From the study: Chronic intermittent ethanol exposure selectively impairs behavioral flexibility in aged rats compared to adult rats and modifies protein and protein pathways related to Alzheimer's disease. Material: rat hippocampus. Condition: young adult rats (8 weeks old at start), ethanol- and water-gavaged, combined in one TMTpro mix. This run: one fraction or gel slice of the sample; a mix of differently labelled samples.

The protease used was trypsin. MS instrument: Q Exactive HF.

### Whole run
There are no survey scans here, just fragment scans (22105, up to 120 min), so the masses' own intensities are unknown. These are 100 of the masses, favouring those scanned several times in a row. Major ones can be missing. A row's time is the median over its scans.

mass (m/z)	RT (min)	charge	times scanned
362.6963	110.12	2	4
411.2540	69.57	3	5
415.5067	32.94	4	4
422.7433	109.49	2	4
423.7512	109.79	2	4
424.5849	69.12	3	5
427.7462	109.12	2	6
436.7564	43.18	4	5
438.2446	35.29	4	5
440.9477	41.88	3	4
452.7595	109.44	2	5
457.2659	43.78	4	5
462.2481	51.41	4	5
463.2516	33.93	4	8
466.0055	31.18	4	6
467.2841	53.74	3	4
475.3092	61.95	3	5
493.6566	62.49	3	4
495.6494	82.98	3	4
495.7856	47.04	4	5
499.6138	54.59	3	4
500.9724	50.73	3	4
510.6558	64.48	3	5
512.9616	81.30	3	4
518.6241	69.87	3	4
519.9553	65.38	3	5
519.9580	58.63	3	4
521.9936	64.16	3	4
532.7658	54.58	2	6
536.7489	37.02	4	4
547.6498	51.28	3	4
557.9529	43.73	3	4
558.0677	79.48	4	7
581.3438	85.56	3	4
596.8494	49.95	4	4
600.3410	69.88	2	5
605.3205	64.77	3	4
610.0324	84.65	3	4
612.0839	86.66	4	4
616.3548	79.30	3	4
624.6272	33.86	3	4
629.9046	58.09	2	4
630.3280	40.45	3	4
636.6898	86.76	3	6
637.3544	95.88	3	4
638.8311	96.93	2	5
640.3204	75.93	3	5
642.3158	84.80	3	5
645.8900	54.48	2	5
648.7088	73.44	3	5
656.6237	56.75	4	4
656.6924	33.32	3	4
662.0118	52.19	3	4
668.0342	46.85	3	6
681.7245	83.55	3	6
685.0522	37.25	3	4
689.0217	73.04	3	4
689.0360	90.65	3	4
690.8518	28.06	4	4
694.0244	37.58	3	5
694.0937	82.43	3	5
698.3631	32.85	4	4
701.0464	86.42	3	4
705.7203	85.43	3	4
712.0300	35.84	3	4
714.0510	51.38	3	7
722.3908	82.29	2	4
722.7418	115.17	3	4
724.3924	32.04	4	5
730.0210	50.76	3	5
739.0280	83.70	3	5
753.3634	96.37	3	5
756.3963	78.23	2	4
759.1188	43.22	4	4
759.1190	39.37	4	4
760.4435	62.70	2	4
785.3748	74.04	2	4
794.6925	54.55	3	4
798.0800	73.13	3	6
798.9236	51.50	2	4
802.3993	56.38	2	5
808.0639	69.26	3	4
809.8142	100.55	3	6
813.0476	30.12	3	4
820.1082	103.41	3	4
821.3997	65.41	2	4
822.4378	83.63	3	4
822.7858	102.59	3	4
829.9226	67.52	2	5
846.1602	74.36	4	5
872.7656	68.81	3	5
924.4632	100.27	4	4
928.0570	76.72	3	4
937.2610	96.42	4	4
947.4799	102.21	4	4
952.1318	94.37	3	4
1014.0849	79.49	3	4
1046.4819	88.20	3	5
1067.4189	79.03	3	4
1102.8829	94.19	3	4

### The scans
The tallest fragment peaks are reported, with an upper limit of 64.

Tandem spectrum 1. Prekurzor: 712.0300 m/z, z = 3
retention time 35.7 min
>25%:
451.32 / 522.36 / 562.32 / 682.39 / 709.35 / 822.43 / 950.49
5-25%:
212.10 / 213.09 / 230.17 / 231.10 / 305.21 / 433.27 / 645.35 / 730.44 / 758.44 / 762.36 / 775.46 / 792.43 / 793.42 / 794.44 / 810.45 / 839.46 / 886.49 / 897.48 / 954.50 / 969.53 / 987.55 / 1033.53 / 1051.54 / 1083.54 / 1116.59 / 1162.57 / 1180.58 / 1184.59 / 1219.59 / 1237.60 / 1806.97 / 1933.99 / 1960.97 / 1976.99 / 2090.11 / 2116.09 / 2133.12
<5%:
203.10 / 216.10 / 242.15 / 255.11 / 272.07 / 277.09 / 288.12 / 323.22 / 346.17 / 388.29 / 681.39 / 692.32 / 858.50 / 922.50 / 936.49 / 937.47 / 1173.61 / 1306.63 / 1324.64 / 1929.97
Assignment: (tmtpro)-QEM(ox)LQTEGSQC(cam)AK(tmtpro)
How sure: firm, 99%
Lower-ranked matches: none
Interpreted peaks: 203.10 internal-TE-28, 213.09 internal-TE-18, 216.10 internal-SQ, 231.10 internal-TE, 242.15 internal-LQ, 277.09 internal-EM(ox), 288.12 internal-TEG, 305.21 intact tag, 433.27 b1, 451.32 y1, 522.36 y2, 562.32 b2, 645.35 b3-64, 682.39 y3, 692.32 b3-17, 709.35 b3, 758.44 b4-64, 792.43 y4-18, 793.42 y4-17, 794.44 a4, 810.45 y4, 822.43 b4, 886.49 b5-64, 897.48 y5, 922.50 a5, 936.49 y6-18, 937.47 y6-17, 950.49 b5, 954.50 y6, 987.55 b6-64, 1033.53 b6-18, 1051.54 b6, 1083.54 y7, 1116.59 b7-64, 1162.57 b7-18, 1173.61 b8-64, 1180.58 b7, 1184.59 y8, 1219.59 b8-18, 1237.60 b8, 1306.63 b9-18, 1324.64 b9

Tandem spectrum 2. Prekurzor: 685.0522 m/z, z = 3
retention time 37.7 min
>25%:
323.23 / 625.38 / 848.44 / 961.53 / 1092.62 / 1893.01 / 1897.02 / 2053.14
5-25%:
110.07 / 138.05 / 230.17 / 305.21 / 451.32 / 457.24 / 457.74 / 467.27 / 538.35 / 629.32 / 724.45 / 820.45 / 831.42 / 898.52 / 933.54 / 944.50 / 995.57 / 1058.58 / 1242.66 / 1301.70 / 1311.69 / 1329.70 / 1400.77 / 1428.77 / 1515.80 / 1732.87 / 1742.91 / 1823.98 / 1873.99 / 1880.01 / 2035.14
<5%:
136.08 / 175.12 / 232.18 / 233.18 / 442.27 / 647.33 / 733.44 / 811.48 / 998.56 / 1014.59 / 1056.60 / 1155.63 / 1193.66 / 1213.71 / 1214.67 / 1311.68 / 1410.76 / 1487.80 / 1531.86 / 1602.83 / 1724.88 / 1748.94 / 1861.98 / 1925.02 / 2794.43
Assignment: (tmtpro)-EREELPPSSVSSK(tmtpro)
How sure: firm, 98%
Lower-ranked matches: none
Interpreted peaks: 305.21 intact tag, 451.32 y1, 538.35 y2, 625.38 y3, 724.45 y4, 811.48 y5, 820.45 a4, 831.42 b4-17, 848.44 b4, 898.52 y6, 933.54 a5, 944.50 b5-17, 961.53 b5, 995.57 y7, 1058.58 b6, 1092.62 y8, 1155.63 b7, 1214.67 a8, 1242.66 b8, 1301.70 a9, 1311.69 b9-18, 1329.70 b9, 1400.77 a10, 1410.76 b10-18, 1428.77 b10, 1487.80 a11, 1515.80 b11, 1602.83 b12, 2053.14 prec

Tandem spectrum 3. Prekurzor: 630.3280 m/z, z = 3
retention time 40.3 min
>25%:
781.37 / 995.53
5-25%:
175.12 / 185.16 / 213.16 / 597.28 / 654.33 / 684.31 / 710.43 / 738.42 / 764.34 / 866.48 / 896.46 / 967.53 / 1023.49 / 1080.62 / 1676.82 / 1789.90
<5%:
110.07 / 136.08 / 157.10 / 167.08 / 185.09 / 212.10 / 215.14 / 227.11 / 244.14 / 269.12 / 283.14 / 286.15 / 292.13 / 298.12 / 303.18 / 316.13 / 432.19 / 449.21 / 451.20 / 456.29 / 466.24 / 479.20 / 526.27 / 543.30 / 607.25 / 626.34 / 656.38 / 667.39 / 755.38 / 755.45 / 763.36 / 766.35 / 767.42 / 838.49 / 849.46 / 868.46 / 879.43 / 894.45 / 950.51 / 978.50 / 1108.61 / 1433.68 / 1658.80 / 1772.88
Assignment: VLSRPNAQELPSMYQR
How sure: firm, 99%
Lower-ranked matches: none
Interpreted peaks: 136.08 immonium Y, 157.10 internal-PS-28, 167.08 internal-PS-18, 175.12 y1, 185.09 internal-PS, 185.16 a2, 212.10 internal-PN, 213.16 b2, 244.14 internal-SR, 283.14 internal-PNA, 286.15 y2-17, 292.13 internal-YQ, 298.12 internal-PSM-18, 303.18 y2, 316.13 internal-PSM, 449.21 y3-17, 456.29 b4, 466.24 y3, 479.20 internal-PSMY, 597.28 y4, 607.25 internal-PSMYQ, 667.39 b6, 684.31 y5, 710.43 a7, 738.42 b7, 763.36 y6-18, 764.34 y6-17, 781.37 y6, 838.49 a8, 849.46 b8-17, 866.48 b8, 894.45 y7, 967.53 a9, 978.50 b9-17, 995.53 b9, 1023.49 y8, 1080.62 a10, 1108.61 b10, 1433.68 y12, 1658.80 y14-18, 1676.82 y14, 1772.88 y15-17, 1789.90 y15

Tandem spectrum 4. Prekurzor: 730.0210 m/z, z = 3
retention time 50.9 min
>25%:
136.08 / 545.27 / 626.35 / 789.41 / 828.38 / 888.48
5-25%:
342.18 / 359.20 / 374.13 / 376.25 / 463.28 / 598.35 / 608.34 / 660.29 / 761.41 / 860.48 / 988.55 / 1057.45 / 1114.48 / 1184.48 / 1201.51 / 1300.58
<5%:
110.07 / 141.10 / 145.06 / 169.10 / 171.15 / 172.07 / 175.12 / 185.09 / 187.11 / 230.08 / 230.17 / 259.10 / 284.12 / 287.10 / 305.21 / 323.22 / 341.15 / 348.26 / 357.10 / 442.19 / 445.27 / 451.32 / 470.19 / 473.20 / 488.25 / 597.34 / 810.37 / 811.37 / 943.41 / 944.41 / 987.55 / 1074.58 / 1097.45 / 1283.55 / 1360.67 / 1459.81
Assignment: (tmtpro)-ASYYVVSGNDPAN(deam)GEPSR
How sure: firm, 99%
Lower-ranked matches: none
Interpreted peaks: 136.08 immonium Y, 141.10 internal-PA-28, 145.06 internal-SG, 169.10 internal-PA, 172.07 internal-GN, 175.12 y1, 185.09 internal-PS, 187.11 internal-VS, 230.08 internal-ND, 259.10 internal-SGN, 284.12 internal-DPA, 287.10 internal-GND, 305.21 intact tag, 341.15 internal-PAN(deam)G, 342.18 y3-17, 348.26 a1, 359.20 y3, 374.13 internal-SGND, 376.25 b1, 445.27 b2-18, 463.28 b2, 470.19 internal-PAN(deam)GE, 488.25 y4, 545.27 y5, 598.35 a3, 608.34 b3-18, 626.35 b3, 660.29 y6, 761.41 a4, 789.41 b4, 810.37 y8-18, 828.38 y8, 860.48 a5, 888.48 b5, 943.41 y9, 987.55 b6, 1057.45 y10, 1074.58 b7, 1097.45 y11-17, 1114.48 y11, 1184.48 y12-17, 1201.51 y12, 1283.55 y13-17, 1300.58 y13, 1360.67 b10

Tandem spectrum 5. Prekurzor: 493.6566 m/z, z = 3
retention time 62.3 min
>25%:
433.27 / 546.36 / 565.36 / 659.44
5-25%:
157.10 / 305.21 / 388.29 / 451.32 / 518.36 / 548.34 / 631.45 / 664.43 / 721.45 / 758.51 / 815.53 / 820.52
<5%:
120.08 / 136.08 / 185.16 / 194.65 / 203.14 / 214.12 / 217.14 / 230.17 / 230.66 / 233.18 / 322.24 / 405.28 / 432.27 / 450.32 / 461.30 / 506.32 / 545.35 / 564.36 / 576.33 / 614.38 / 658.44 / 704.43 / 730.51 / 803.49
Assignment: (tmtpro)-QLIVGVNK(tmtpro)
How sure: good, 90%
Lower-ranked matches: (tmtpro)-QILVGVNK(tmtpro) - speculative, 5%
The sequence fits with Ile and with Leu.
Interpreted peaks, taking the likeliest candidate: 157.10 internal-VG, 214.12 internal-VN, 305.21 intact tag, 405.28 a1, 433.27 b1, 451.32 y1, 518.36 a2, 546.36 b2, 548.34 y2-17, 565.36 y2, 631.45 a3, 659.44 b3, 664.43 y3, 704.43 y4-17, 721.45 y4, 730.51 a4, 758.51 b4, 803.49 y5-17, 815.53 b5, 820.52 y5

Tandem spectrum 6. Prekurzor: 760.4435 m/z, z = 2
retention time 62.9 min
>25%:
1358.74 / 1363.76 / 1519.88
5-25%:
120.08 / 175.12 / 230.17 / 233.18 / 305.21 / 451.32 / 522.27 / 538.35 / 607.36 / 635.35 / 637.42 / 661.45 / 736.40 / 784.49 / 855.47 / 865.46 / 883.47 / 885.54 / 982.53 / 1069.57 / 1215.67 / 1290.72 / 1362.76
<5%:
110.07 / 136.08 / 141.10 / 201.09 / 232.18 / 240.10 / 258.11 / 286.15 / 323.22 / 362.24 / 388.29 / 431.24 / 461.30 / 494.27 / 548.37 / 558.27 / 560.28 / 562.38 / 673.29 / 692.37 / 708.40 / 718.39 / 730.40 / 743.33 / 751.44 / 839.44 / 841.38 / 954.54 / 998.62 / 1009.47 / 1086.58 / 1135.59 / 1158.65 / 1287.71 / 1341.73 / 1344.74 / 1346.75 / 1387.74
Assignment: (tmtpro)-GC(cam)LTFVSK(tmtpro)
How sure: firm, 99%
Lower-ranked matches: none
Interpreted peaks: 120.08 immonium F, 305.21 intact tag, 362.24 b1, 451.32 y1, 494.27 a2, 522.27 b2, 538.35 y2, 607.36 a3, 635.35 b3, 637.42 y3, 708.40 a4, 718.39 b4-18, 736.40 b4, 751.44 prec-18(2+), 784.49 y4, 855.47 a5, 865.46 b5-18, 883.47 b5, 885.54 y5, 954.54 a6, 982.53 b6, 998.62 y6, 1069.57 b7, 1158.65 y7, 1519.88 prec

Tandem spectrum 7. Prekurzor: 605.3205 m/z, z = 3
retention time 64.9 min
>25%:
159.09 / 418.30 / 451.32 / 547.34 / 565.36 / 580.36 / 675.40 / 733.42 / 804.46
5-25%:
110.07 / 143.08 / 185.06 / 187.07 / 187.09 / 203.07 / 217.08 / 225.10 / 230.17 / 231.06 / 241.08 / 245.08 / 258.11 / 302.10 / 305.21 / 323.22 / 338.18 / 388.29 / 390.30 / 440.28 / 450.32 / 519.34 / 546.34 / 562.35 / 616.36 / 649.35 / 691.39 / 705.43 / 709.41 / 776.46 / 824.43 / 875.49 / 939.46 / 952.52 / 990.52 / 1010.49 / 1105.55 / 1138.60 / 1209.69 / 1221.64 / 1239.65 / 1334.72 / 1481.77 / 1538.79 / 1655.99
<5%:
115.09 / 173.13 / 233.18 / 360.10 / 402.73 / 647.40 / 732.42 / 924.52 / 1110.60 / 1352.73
Assignment: (tmtpro)-LEWAADDEEK(tmtpro)
How sure: firm, 99%
Lower-ranked matches: none
Interpreted peaks: 115.09 internal-AA-28, 143.08 internal-AA, 159.09 immonium W, 187.07 internal-AD, 203.07 internal-DD-28, 217.08 internal-DE-28, 231.06 internal-DD, 245.08 internal-DE, 258.11 internal-AAD, 302.10 internal-ADD, 305.21 intact tag, 360.10 internal-DDE, 390.30 a1, 418.30 b1, 451.32 y1, 519.34 a2, 547.34 b2, 562.35 y2-18, 580.36 y2, 691.39 y3-18, 705.43 a3, 709.41 y3, 733.42 b3, 776.46 a4, 804.46 b4, 824.43 y4, 875.49 b5, 939.46 y5, 990.52 b6, 1010.49 y6, 1105.55 b7

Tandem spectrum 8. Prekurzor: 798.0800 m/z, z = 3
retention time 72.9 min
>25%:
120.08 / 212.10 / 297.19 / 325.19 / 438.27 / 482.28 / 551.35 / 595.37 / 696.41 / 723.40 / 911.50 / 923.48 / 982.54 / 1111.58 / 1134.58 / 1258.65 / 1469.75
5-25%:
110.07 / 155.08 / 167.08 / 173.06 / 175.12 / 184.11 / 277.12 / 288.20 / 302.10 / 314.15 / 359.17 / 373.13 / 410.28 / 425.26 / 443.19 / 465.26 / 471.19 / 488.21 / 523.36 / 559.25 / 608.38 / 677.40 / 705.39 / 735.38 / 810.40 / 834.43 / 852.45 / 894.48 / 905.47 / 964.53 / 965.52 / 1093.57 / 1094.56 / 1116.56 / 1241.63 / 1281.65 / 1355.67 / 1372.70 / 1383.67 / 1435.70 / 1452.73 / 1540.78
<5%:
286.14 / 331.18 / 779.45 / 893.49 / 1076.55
Assignment: PGGLLLGDEAPNFEANTTIGHIR
How sure: firm, 99%
Lower-ranked matches: none
Interpreted peaks: 110.07 immonium H, 120.08 immonium F, 155.08 b2, 173.06 internal-GD, 175.12 y1, 184.11 a3, 212.10 b3, 277.12 internal-FE, 286.14 internal-LGD, 288.20 y2, 297.19 a4, 302.10 internal-GDE, 325.19 b4, 359.17 internal-PNF, 373.13 internal-GDEA, 410.28 a5, 425.26 y3, 438.27 b5, 465.26 y4-17, 482.28 y4, 488.21 internal-PNFE, 523.36 a6, 551.35 b6, 559.25 internal-PNFEA, 595.37 y5, 608.38 b7, 696.41 y6, 705.39 b8-18, 723.40 b8, 735.38 y13(2+), 779.45 y7-18, 834.43 b9-18, 852.45 b9, 893.49 y8-18, 894.48 y8-17, 905.47 b10-18, 911.50 y8, 923.48 b10, 964.53 y9-18, 965.52 y9-17, 982.54 y9, 1093.57 y10-18, 1094.56 y10-17, 1111.58 y10, 1116.56 b12-18, 1134.58 b12, 1241.63 y11-17, 1258.65 y11, 1281.65 b13, 1355.67 y12-17, 1372.70 y12, 1452.73 y13-17, 1469.75 y13, 1540.78 y14

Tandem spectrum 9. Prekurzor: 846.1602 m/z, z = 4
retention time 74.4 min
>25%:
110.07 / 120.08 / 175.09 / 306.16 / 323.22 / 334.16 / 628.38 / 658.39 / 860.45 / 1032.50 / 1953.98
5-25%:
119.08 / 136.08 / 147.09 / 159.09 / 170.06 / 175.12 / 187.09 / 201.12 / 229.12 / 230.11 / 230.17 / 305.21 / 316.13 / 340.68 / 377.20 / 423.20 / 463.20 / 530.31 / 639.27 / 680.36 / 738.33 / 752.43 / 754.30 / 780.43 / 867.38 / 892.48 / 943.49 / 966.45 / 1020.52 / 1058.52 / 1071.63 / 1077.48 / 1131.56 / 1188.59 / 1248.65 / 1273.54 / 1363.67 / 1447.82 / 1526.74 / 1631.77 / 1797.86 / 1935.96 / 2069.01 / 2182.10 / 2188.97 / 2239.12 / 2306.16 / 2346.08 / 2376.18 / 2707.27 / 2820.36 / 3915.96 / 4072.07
Assignment: (tmtpro)-FWEVISDEHGIDPSGNYVGDSDLQLER
How sure: tentative, 60%
Lower-ranked matches: none
Interpreted peaks: 110.07 immonium H, 120.08 immonium F, 136.08 immonium Y, 159.09 immonium W, 175.12 y1, 305.21 intact tag, 423.20 internal-HGID, 658.39 y5, 860.45 y7, 1032.50 y9, 1131.56 y10, 1631.77 y15-18

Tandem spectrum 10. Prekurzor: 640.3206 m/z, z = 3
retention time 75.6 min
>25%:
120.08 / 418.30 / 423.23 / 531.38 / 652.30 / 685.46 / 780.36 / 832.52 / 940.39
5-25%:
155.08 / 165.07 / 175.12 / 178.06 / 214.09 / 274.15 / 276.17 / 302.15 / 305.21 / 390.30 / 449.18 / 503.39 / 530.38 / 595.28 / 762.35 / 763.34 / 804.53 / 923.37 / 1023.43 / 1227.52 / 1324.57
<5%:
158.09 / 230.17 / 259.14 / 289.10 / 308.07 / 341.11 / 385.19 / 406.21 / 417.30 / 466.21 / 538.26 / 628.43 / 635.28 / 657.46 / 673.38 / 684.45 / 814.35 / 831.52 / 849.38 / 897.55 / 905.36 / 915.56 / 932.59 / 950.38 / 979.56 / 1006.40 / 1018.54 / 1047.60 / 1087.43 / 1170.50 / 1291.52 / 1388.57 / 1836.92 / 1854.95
Assignment: (tmtpro)-IIPGFM(ox)C(cam)QGGDFTR
How sure: firm, 99%
Lower-ranked matches: none
Interpreted peaks: 120.08 immonium F, 155.08 internal-PG, 158.09 y1-17, 175.12 y1, 259.14 y2-17, 276.17 y2, 289.10 internal-C(cam)Q, 302.15 internal-PGF, 305.21 intact tag, 308.07 internal-M(ox)C(cam), 390.30 a1, 406.21 y3-17, 418.30 b1, 423.23 y3, 449.18 internal-PGFM(ox), 503.39 a2, 531.38 b2, 538.26 y4, 595.28 y5, 628.43 b3, 635.28 y6-17, 652.30 y6, 657.46 a4, 685.46 b4, 762.35 y7-18, 763.34 y7-17, 780.36 y7, 804.53 a5, 832.52 b5, 915.56 b6-64, 923.37 y8-17, 940.39 y8, 979.56 b6, 1023.43 y9-64, 1087.43 y9, 1170.50 y10-64, 1227.52 y11-64, 1291.52 y11, 1324.57 y12-64, 1388.57 y12

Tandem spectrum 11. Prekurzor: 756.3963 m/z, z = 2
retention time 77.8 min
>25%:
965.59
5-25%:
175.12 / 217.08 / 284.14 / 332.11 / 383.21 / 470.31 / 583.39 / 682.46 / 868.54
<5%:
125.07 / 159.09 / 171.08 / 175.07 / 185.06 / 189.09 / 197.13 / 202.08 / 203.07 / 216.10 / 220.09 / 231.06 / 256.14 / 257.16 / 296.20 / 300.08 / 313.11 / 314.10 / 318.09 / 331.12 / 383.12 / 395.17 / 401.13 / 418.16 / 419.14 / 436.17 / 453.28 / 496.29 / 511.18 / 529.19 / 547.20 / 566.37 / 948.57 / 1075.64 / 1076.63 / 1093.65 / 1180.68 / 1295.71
Assignment: TDDSQPWVLPVVR
How sure: firm, 99%
Lower-ranked matches: none
Interpreted peaks: 159.09 immonium W, 175.07 internal-DS-28, 175.12 y1, 185.06 internal-DS-18, 189.09 a2, 197.13 internal-PV, 203.07 internal-DS, 216.10 internal-SQ, 217.08 b2, 231.06 internal-DD, 256.14 internal-PW-28, 257.16 y2-17, 284.14 internal-PW, 296.20 internal-PVV, 300.08 internal-DDS-18, 313.11 internal-DSQ-18, 314.10 b3-18, 318.09 internal-DDS, 331.12 internal-DSQ, 332.11 b3, 383.21 internal-PWV, 401.13 b4-18, 419.14 b4, 453.28 y4-17, 470.31 y4, 496.29 internal-PWVL, 529.19 b5-18, 547.20 b5, 566.37 y5-17, 583.39 y5, 682.46 y6, 868.54 y7, 948.57 y8-17, 965.59 y8, 1076.63 y9-17, 1093.65 y9, 1180.68 y10, 1295.71 y11

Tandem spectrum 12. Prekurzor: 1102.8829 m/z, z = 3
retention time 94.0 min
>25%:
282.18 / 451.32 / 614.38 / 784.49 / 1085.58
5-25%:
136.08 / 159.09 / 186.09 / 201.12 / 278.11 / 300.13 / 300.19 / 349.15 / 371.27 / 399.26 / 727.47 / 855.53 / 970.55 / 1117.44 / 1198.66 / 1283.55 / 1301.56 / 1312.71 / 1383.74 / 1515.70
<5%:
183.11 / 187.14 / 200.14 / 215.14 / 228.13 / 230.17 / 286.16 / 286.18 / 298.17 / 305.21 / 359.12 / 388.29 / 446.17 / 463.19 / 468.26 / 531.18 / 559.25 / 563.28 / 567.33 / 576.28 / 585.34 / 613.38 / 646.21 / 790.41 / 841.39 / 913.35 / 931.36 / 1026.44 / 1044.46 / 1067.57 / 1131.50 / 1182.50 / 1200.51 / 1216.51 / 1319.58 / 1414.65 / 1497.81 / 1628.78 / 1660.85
Assignment: ISVVWNDDDSSTLTIYNANIDDAGIYK(tmtpro)
How sure: firm, 99%
Lower-ranked matches: none
Interpreted peaks: 136.08 immonium Y, 159.09 immonium W, 183.11 b2-18, 186.09 internal-NA, 187.14 internal-TL-28, 200.14 internal-NI-28, 201.12 b2, 215.14 internal-TL, 228.13 internal-NI, 278.11 internal-YN, 282.18 b3-18, 286.16 internal-VW, 286.18 internal-SVV, 300.13 internal-NAN, 300.19 b3, 305.21 intact tag, 349.15 internal-YNA, 359.12 internal-DDAG, 371.27 a4, 399.26 b4, 451.32 y1, 463.19 internal-YNAN, 531.18 internal-WNDD, 567.33 b5-18, 585.34 b5, 614.38 y2, 727.47 y3, 784.49 y4, 855.53 y5, 970.55 y6, 1044.46 b9, 1067.57 y7-18, 1085.58 y7, 1131.50 b10, 1198.66 y8, 1200.51 b11-18, 1301.56 b12-18, 1312.71 y9, 1319.58 b12, 1383.74 y10, 1414.65 b13-18, 1515.70 b14-18, 1628.78 b15-18, 1660.85 y12

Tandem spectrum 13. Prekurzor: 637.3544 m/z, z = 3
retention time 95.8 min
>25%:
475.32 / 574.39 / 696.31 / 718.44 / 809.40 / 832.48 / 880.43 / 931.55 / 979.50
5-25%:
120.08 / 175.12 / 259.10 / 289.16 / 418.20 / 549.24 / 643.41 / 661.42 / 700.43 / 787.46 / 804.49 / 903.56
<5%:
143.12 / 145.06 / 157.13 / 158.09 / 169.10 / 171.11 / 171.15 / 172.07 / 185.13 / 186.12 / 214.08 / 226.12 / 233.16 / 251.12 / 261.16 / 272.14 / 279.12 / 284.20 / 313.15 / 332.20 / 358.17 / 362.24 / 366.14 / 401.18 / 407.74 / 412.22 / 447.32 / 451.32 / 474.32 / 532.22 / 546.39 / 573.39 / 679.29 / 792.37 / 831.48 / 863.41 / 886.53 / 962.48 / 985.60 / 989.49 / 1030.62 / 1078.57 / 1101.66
Assignment: (tmtpro)-GLVSGNVVALFMENR
How sure: firm, 99%
Lower-ranked matches: none
Interpreted peaks: 120.08 immonium F, 143.12 internal-VA-28, 145.06 internal-SG, 157.13 internal-AL-28, 158.09 y1-17, 171.11 internal-VA, 172.07 internal-GN, 175.12 y1, 185.13 internal-AL, 233.16 internal-LF-28, 251.12 internal-FM-28, 259.10 internal-SGN, 261.16 internal-LF, 272.14 y2-17, 279.12 internal-FM, 284.20 internal-VAL, 289.16 y2, 332.20 internal-ALF, 358.17 internal-VSGN, 362.24 b1, 401.18 y3-17, 418.20 y3, 447.32 a2, 475.32 b2, 532.22 y4-17, 546.39 a3, 549.24 y4, 574.39 b3, 643.41 b4-18, 661.42 b4, 679.29 y5-17, 696.31 y5, 700.43 b5-18, 718.44 b5, 792.37 y6-17, 804.49 a6, 809.40 y6, 832.48 b6, 863.41 y7-17, 880.43 y7, 903.56 a7, 931.55 b7, 962.48 y8-17, 979.50 y8, 1030.62 b8, 1078.57 y9, 1101.66 b9

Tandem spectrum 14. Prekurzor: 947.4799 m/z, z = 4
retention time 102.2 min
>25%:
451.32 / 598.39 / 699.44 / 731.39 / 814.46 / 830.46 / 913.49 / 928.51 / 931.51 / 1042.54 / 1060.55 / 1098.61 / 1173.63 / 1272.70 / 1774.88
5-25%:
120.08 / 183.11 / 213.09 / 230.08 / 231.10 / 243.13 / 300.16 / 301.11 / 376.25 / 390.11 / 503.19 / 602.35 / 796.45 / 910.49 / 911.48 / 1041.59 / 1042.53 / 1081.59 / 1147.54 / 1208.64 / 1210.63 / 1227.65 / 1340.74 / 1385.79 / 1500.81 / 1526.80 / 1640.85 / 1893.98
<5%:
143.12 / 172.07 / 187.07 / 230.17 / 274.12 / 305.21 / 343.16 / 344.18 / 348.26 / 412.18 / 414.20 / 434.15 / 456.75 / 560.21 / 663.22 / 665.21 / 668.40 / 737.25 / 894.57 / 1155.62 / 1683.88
Assignment: (tmtpro)-APEEVTELVLDNC(cam)LC(cam)VNGEIEGLNDTFK(tmtpro)
How sure: firm, 99%
Lower-ranked matches: none
Interpreted peaks: 120.08 immonium F, 172.07 internal-NG, 187.07 internal-GE, 213.09 internal-TE-18, 230.08 internal-DN, 231.10 internal-TE, 243.13 internal-EL, 274.12 internal-C(cam)L, 300.16 internal-GEI, 301.11 internal-NGE, 305.21 intact tag, 343.16 internal-LDN, 344.18 internal-TEL, 348.26 a1, 376.25 b1, 390.11 internal-DNC(cam), 414.20 internal-NGEI, 434.15 internal-C(cam)LC(cam), 451.32 y1, 503.19 internal-LDNC(cam), 598.39 y2, 602.35 b3, 699.44 y3, 731.39 b4, 796.45 y4-18, 814.46 y4, 830.46 b5, 910.49 y5-18, 911.48 y5-17, 913.49 b6-18, 928.51 y5, 931.51 b6, 1041.59 y6, 1042.54 b7-18, 1060.55 b7, 1081.59 y7-17, 1098.61 y7, 1155.62 b8-18, 1173.63 b8, 1210.63 y8-17, 1227.65 y8, 1272.70 b9, 1340.74 y9, 1385.79 b10, 1500.81 b11, 1526.80 y11, 1640.85 y12, 1774.88 b13

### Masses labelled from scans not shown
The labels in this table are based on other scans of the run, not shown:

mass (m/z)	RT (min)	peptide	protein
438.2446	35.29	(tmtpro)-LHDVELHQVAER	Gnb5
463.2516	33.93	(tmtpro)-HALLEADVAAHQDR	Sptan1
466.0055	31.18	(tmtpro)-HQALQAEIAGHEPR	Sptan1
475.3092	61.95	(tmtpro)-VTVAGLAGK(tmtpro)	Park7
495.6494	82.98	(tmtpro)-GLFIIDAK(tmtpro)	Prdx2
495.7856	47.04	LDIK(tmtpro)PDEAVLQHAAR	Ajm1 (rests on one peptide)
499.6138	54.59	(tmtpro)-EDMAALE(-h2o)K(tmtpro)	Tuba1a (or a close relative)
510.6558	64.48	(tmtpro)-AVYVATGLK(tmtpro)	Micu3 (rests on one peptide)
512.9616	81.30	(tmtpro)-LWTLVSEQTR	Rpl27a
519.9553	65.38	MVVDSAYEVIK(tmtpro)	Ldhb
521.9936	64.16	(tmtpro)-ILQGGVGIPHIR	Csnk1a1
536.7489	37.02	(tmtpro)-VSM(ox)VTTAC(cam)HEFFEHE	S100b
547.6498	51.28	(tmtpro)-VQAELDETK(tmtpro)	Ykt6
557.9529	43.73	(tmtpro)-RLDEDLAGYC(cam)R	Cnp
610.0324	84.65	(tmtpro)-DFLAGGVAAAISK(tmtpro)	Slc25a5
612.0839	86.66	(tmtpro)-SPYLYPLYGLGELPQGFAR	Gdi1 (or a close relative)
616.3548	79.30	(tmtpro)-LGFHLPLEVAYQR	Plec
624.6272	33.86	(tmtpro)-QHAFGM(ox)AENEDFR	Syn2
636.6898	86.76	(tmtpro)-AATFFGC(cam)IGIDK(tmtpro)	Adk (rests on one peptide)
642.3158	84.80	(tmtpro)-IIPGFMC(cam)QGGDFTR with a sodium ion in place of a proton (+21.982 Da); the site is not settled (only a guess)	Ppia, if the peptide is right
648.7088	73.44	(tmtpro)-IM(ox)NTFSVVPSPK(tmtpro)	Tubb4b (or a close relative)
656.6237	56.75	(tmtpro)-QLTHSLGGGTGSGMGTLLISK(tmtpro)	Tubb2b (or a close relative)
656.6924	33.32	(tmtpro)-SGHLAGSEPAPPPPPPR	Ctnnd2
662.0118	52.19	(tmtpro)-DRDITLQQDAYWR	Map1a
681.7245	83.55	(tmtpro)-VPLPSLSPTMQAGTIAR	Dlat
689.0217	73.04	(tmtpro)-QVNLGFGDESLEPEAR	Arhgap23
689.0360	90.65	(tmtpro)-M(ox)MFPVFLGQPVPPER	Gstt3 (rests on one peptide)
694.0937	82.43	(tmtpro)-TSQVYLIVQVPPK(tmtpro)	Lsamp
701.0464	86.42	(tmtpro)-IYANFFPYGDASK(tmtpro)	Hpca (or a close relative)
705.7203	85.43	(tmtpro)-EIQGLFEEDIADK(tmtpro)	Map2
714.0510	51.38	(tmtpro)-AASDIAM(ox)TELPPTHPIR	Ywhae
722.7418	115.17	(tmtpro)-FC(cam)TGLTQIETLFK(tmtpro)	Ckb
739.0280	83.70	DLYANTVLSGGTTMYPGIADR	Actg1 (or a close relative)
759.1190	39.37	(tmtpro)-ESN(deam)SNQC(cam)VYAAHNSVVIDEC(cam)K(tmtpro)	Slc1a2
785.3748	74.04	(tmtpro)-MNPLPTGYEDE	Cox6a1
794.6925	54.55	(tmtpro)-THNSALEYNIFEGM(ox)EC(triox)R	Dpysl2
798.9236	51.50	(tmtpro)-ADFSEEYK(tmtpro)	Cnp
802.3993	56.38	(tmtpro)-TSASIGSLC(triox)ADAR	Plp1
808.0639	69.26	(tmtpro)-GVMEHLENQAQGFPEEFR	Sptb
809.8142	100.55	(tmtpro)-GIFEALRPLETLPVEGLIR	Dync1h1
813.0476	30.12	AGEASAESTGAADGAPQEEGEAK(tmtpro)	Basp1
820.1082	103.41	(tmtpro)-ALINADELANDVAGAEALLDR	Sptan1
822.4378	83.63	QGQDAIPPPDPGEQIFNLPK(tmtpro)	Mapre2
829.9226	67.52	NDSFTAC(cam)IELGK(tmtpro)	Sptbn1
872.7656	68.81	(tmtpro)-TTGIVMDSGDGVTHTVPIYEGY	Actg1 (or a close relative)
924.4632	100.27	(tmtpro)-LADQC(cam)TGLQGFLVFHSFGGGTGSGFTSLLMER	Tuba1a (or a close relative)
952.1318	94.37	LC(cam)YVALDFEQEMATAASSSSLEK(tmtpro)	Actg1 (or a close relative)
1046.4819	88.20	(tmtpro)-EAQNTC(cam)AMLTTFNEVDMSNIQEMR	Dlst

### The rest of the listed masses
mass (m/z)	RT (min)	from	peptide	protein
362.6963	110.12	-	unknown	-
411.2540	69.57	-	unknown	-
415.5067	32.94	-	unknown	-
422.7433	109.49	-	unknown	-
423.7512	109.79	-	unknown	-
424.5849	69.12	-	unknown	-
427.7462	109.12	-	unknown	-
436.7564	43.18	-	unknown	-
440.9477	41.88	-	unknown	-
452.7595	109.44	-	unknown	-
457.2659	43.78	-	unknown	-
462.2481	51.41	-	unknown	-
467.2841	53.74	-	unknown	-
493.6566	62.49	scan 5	(tmtpro)-QLIVGVNK(tmtpro)	Eef1a1 (or a close relative)
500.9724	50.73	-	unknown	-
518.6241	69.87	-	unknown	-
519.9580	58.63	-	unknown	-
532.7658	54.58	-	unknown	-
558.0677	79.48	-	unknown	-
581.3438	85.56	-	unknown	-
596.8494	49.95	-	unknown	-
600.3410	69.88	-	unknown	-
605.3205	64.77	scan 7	(tmtpro)-LEWAADDEEK(tmtpro)	Psd3
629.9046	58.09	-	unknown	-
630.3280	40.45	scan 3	VLSRPNAQELPSMYQR	Phb2
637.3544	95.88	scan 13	(tmtpro)-GLVSGNVVALFMENR	Slc27a4
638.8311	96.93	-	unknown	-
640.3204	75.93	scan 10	(tmtpro)-IIPGFM(ox)C(cam)QGGDFTR	Ppia
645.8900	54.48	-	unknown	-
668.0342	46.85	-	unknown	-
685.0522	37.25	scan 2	(tmtpro)-EREELPPSSVSSK(tmtpro)	Relch
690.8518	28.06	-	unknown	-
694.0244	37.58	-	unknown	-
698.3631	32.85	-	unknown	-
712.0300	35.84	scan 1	(tmtpro)-QEM(ox)LQTEGSQC(cam)AK(tmtpro)	Atp6v1h
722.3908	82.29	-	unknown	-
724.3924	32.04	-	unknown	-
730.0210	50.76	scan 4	(tmtpro)-ASYYVVSGNDPAN(deam)GEPSR	Map1a
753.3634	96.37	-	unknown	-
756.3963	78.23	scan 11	TDDSQPWVLPVVR	Got1
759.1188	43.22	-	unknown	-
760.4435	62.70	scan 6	(tmtpro)-GC(cam)LTFVSK(tmtpro)	Arpc1a
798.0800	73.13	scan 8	PGGLLLGDEAPNFEANTTIGHIR	Prdx6
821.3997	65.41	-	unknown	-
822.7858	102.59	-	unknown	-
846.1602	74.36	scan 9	(tmtpro)-FWEVISDEHGIDPSGNYVGDSDLQLER (uncertain)	Tubb3, if the peptide is right
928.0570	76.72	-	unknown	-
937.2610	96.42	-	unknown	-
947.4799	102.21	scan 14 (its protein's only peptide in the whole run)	(tmtpro)-APEEVTELVLDNC(cam)LC(cam)VNGEIEGLNDTFK(tmtpro)	Anp32e (rests on one peptide)
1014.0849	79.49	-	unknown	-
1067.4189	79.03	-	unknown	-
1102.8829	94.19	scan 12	ISVVWNDDDSSTLTIYNANIDDAGIYK(tmtpro)	Ncam1

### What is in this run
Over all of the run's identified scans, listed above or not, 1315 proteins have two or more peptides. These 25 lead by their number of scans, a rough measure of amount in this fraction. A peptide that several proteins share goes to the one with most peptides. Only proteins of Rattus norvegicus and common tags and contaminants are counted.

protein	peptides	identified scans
Tubulin beta-2B chain (Tubb2b, Q3KRE8) (or a close relative)	33	89
Spectrin alpha chain, non-erythrocytic 1 (Sptan1, P16086)	34	79
Tubulin alpha-1A chain (Tuba1a, P68370) (or a close relative)	21	79
Clathrin heavy chain 1 (Cltc, P11442)	27	47
Myelin proteolipid protein (Plp1, P60203)	8	47
Non-selective voltage-gated ion channel VDAC1 (Vdac1, Q9Z2L0)	7	47
Actin, cytoplasmic 2 (Actg1, P63259)	13	46
Alpha-enolase (Eno1, P04764)	13	43
Spectrin beta chain, non-erythrocytic 2 (Sptbn2, Q9QWN8)	24	39
ADP/ATP translocase 2 (Slc25a5, Q09073)	7	39
Cytoplasmic dynein 1 heavy chain 1 (Dync1h1, P38650)	26	38
Microtubule-associated protein 2 (Map2, P15146)	23	37
Sodium/potassium-transporting ATPase subunit alpha-3 (Atp1a3, P06687)	17	36
Spectrin beta chain (Sptbn1, A6JQC5)	17	36
Peptidyl-prolyl cis-trans isomerase A (Ppia, P10111)	5	35
Microtubule-associated protein 1A (Map1a, P34926)	25	34
Pyruvate kinase PKM (Pkm, P11980)	8	33
Cofilin-1 (Cfl1, P45592)	12	28
Ankyrin 2 (Ank2, A0A0G2KAS9)	21	27
Synapsin-2 (Syn2, Q63537)	10	27
Creatine kinase B-type (Ckb, P07335)	6	27
Triosephosphate isomerase (Tpi1, P48500)	5	26
Microtubule-associated protein 1B (Map1b, P15205)	18	25
Excitatory amino acid transporter 2 (Slc1a2, P31596)	9	22
Calcium-dependent secretion activator 1 (Cadps, Q62717)	12	21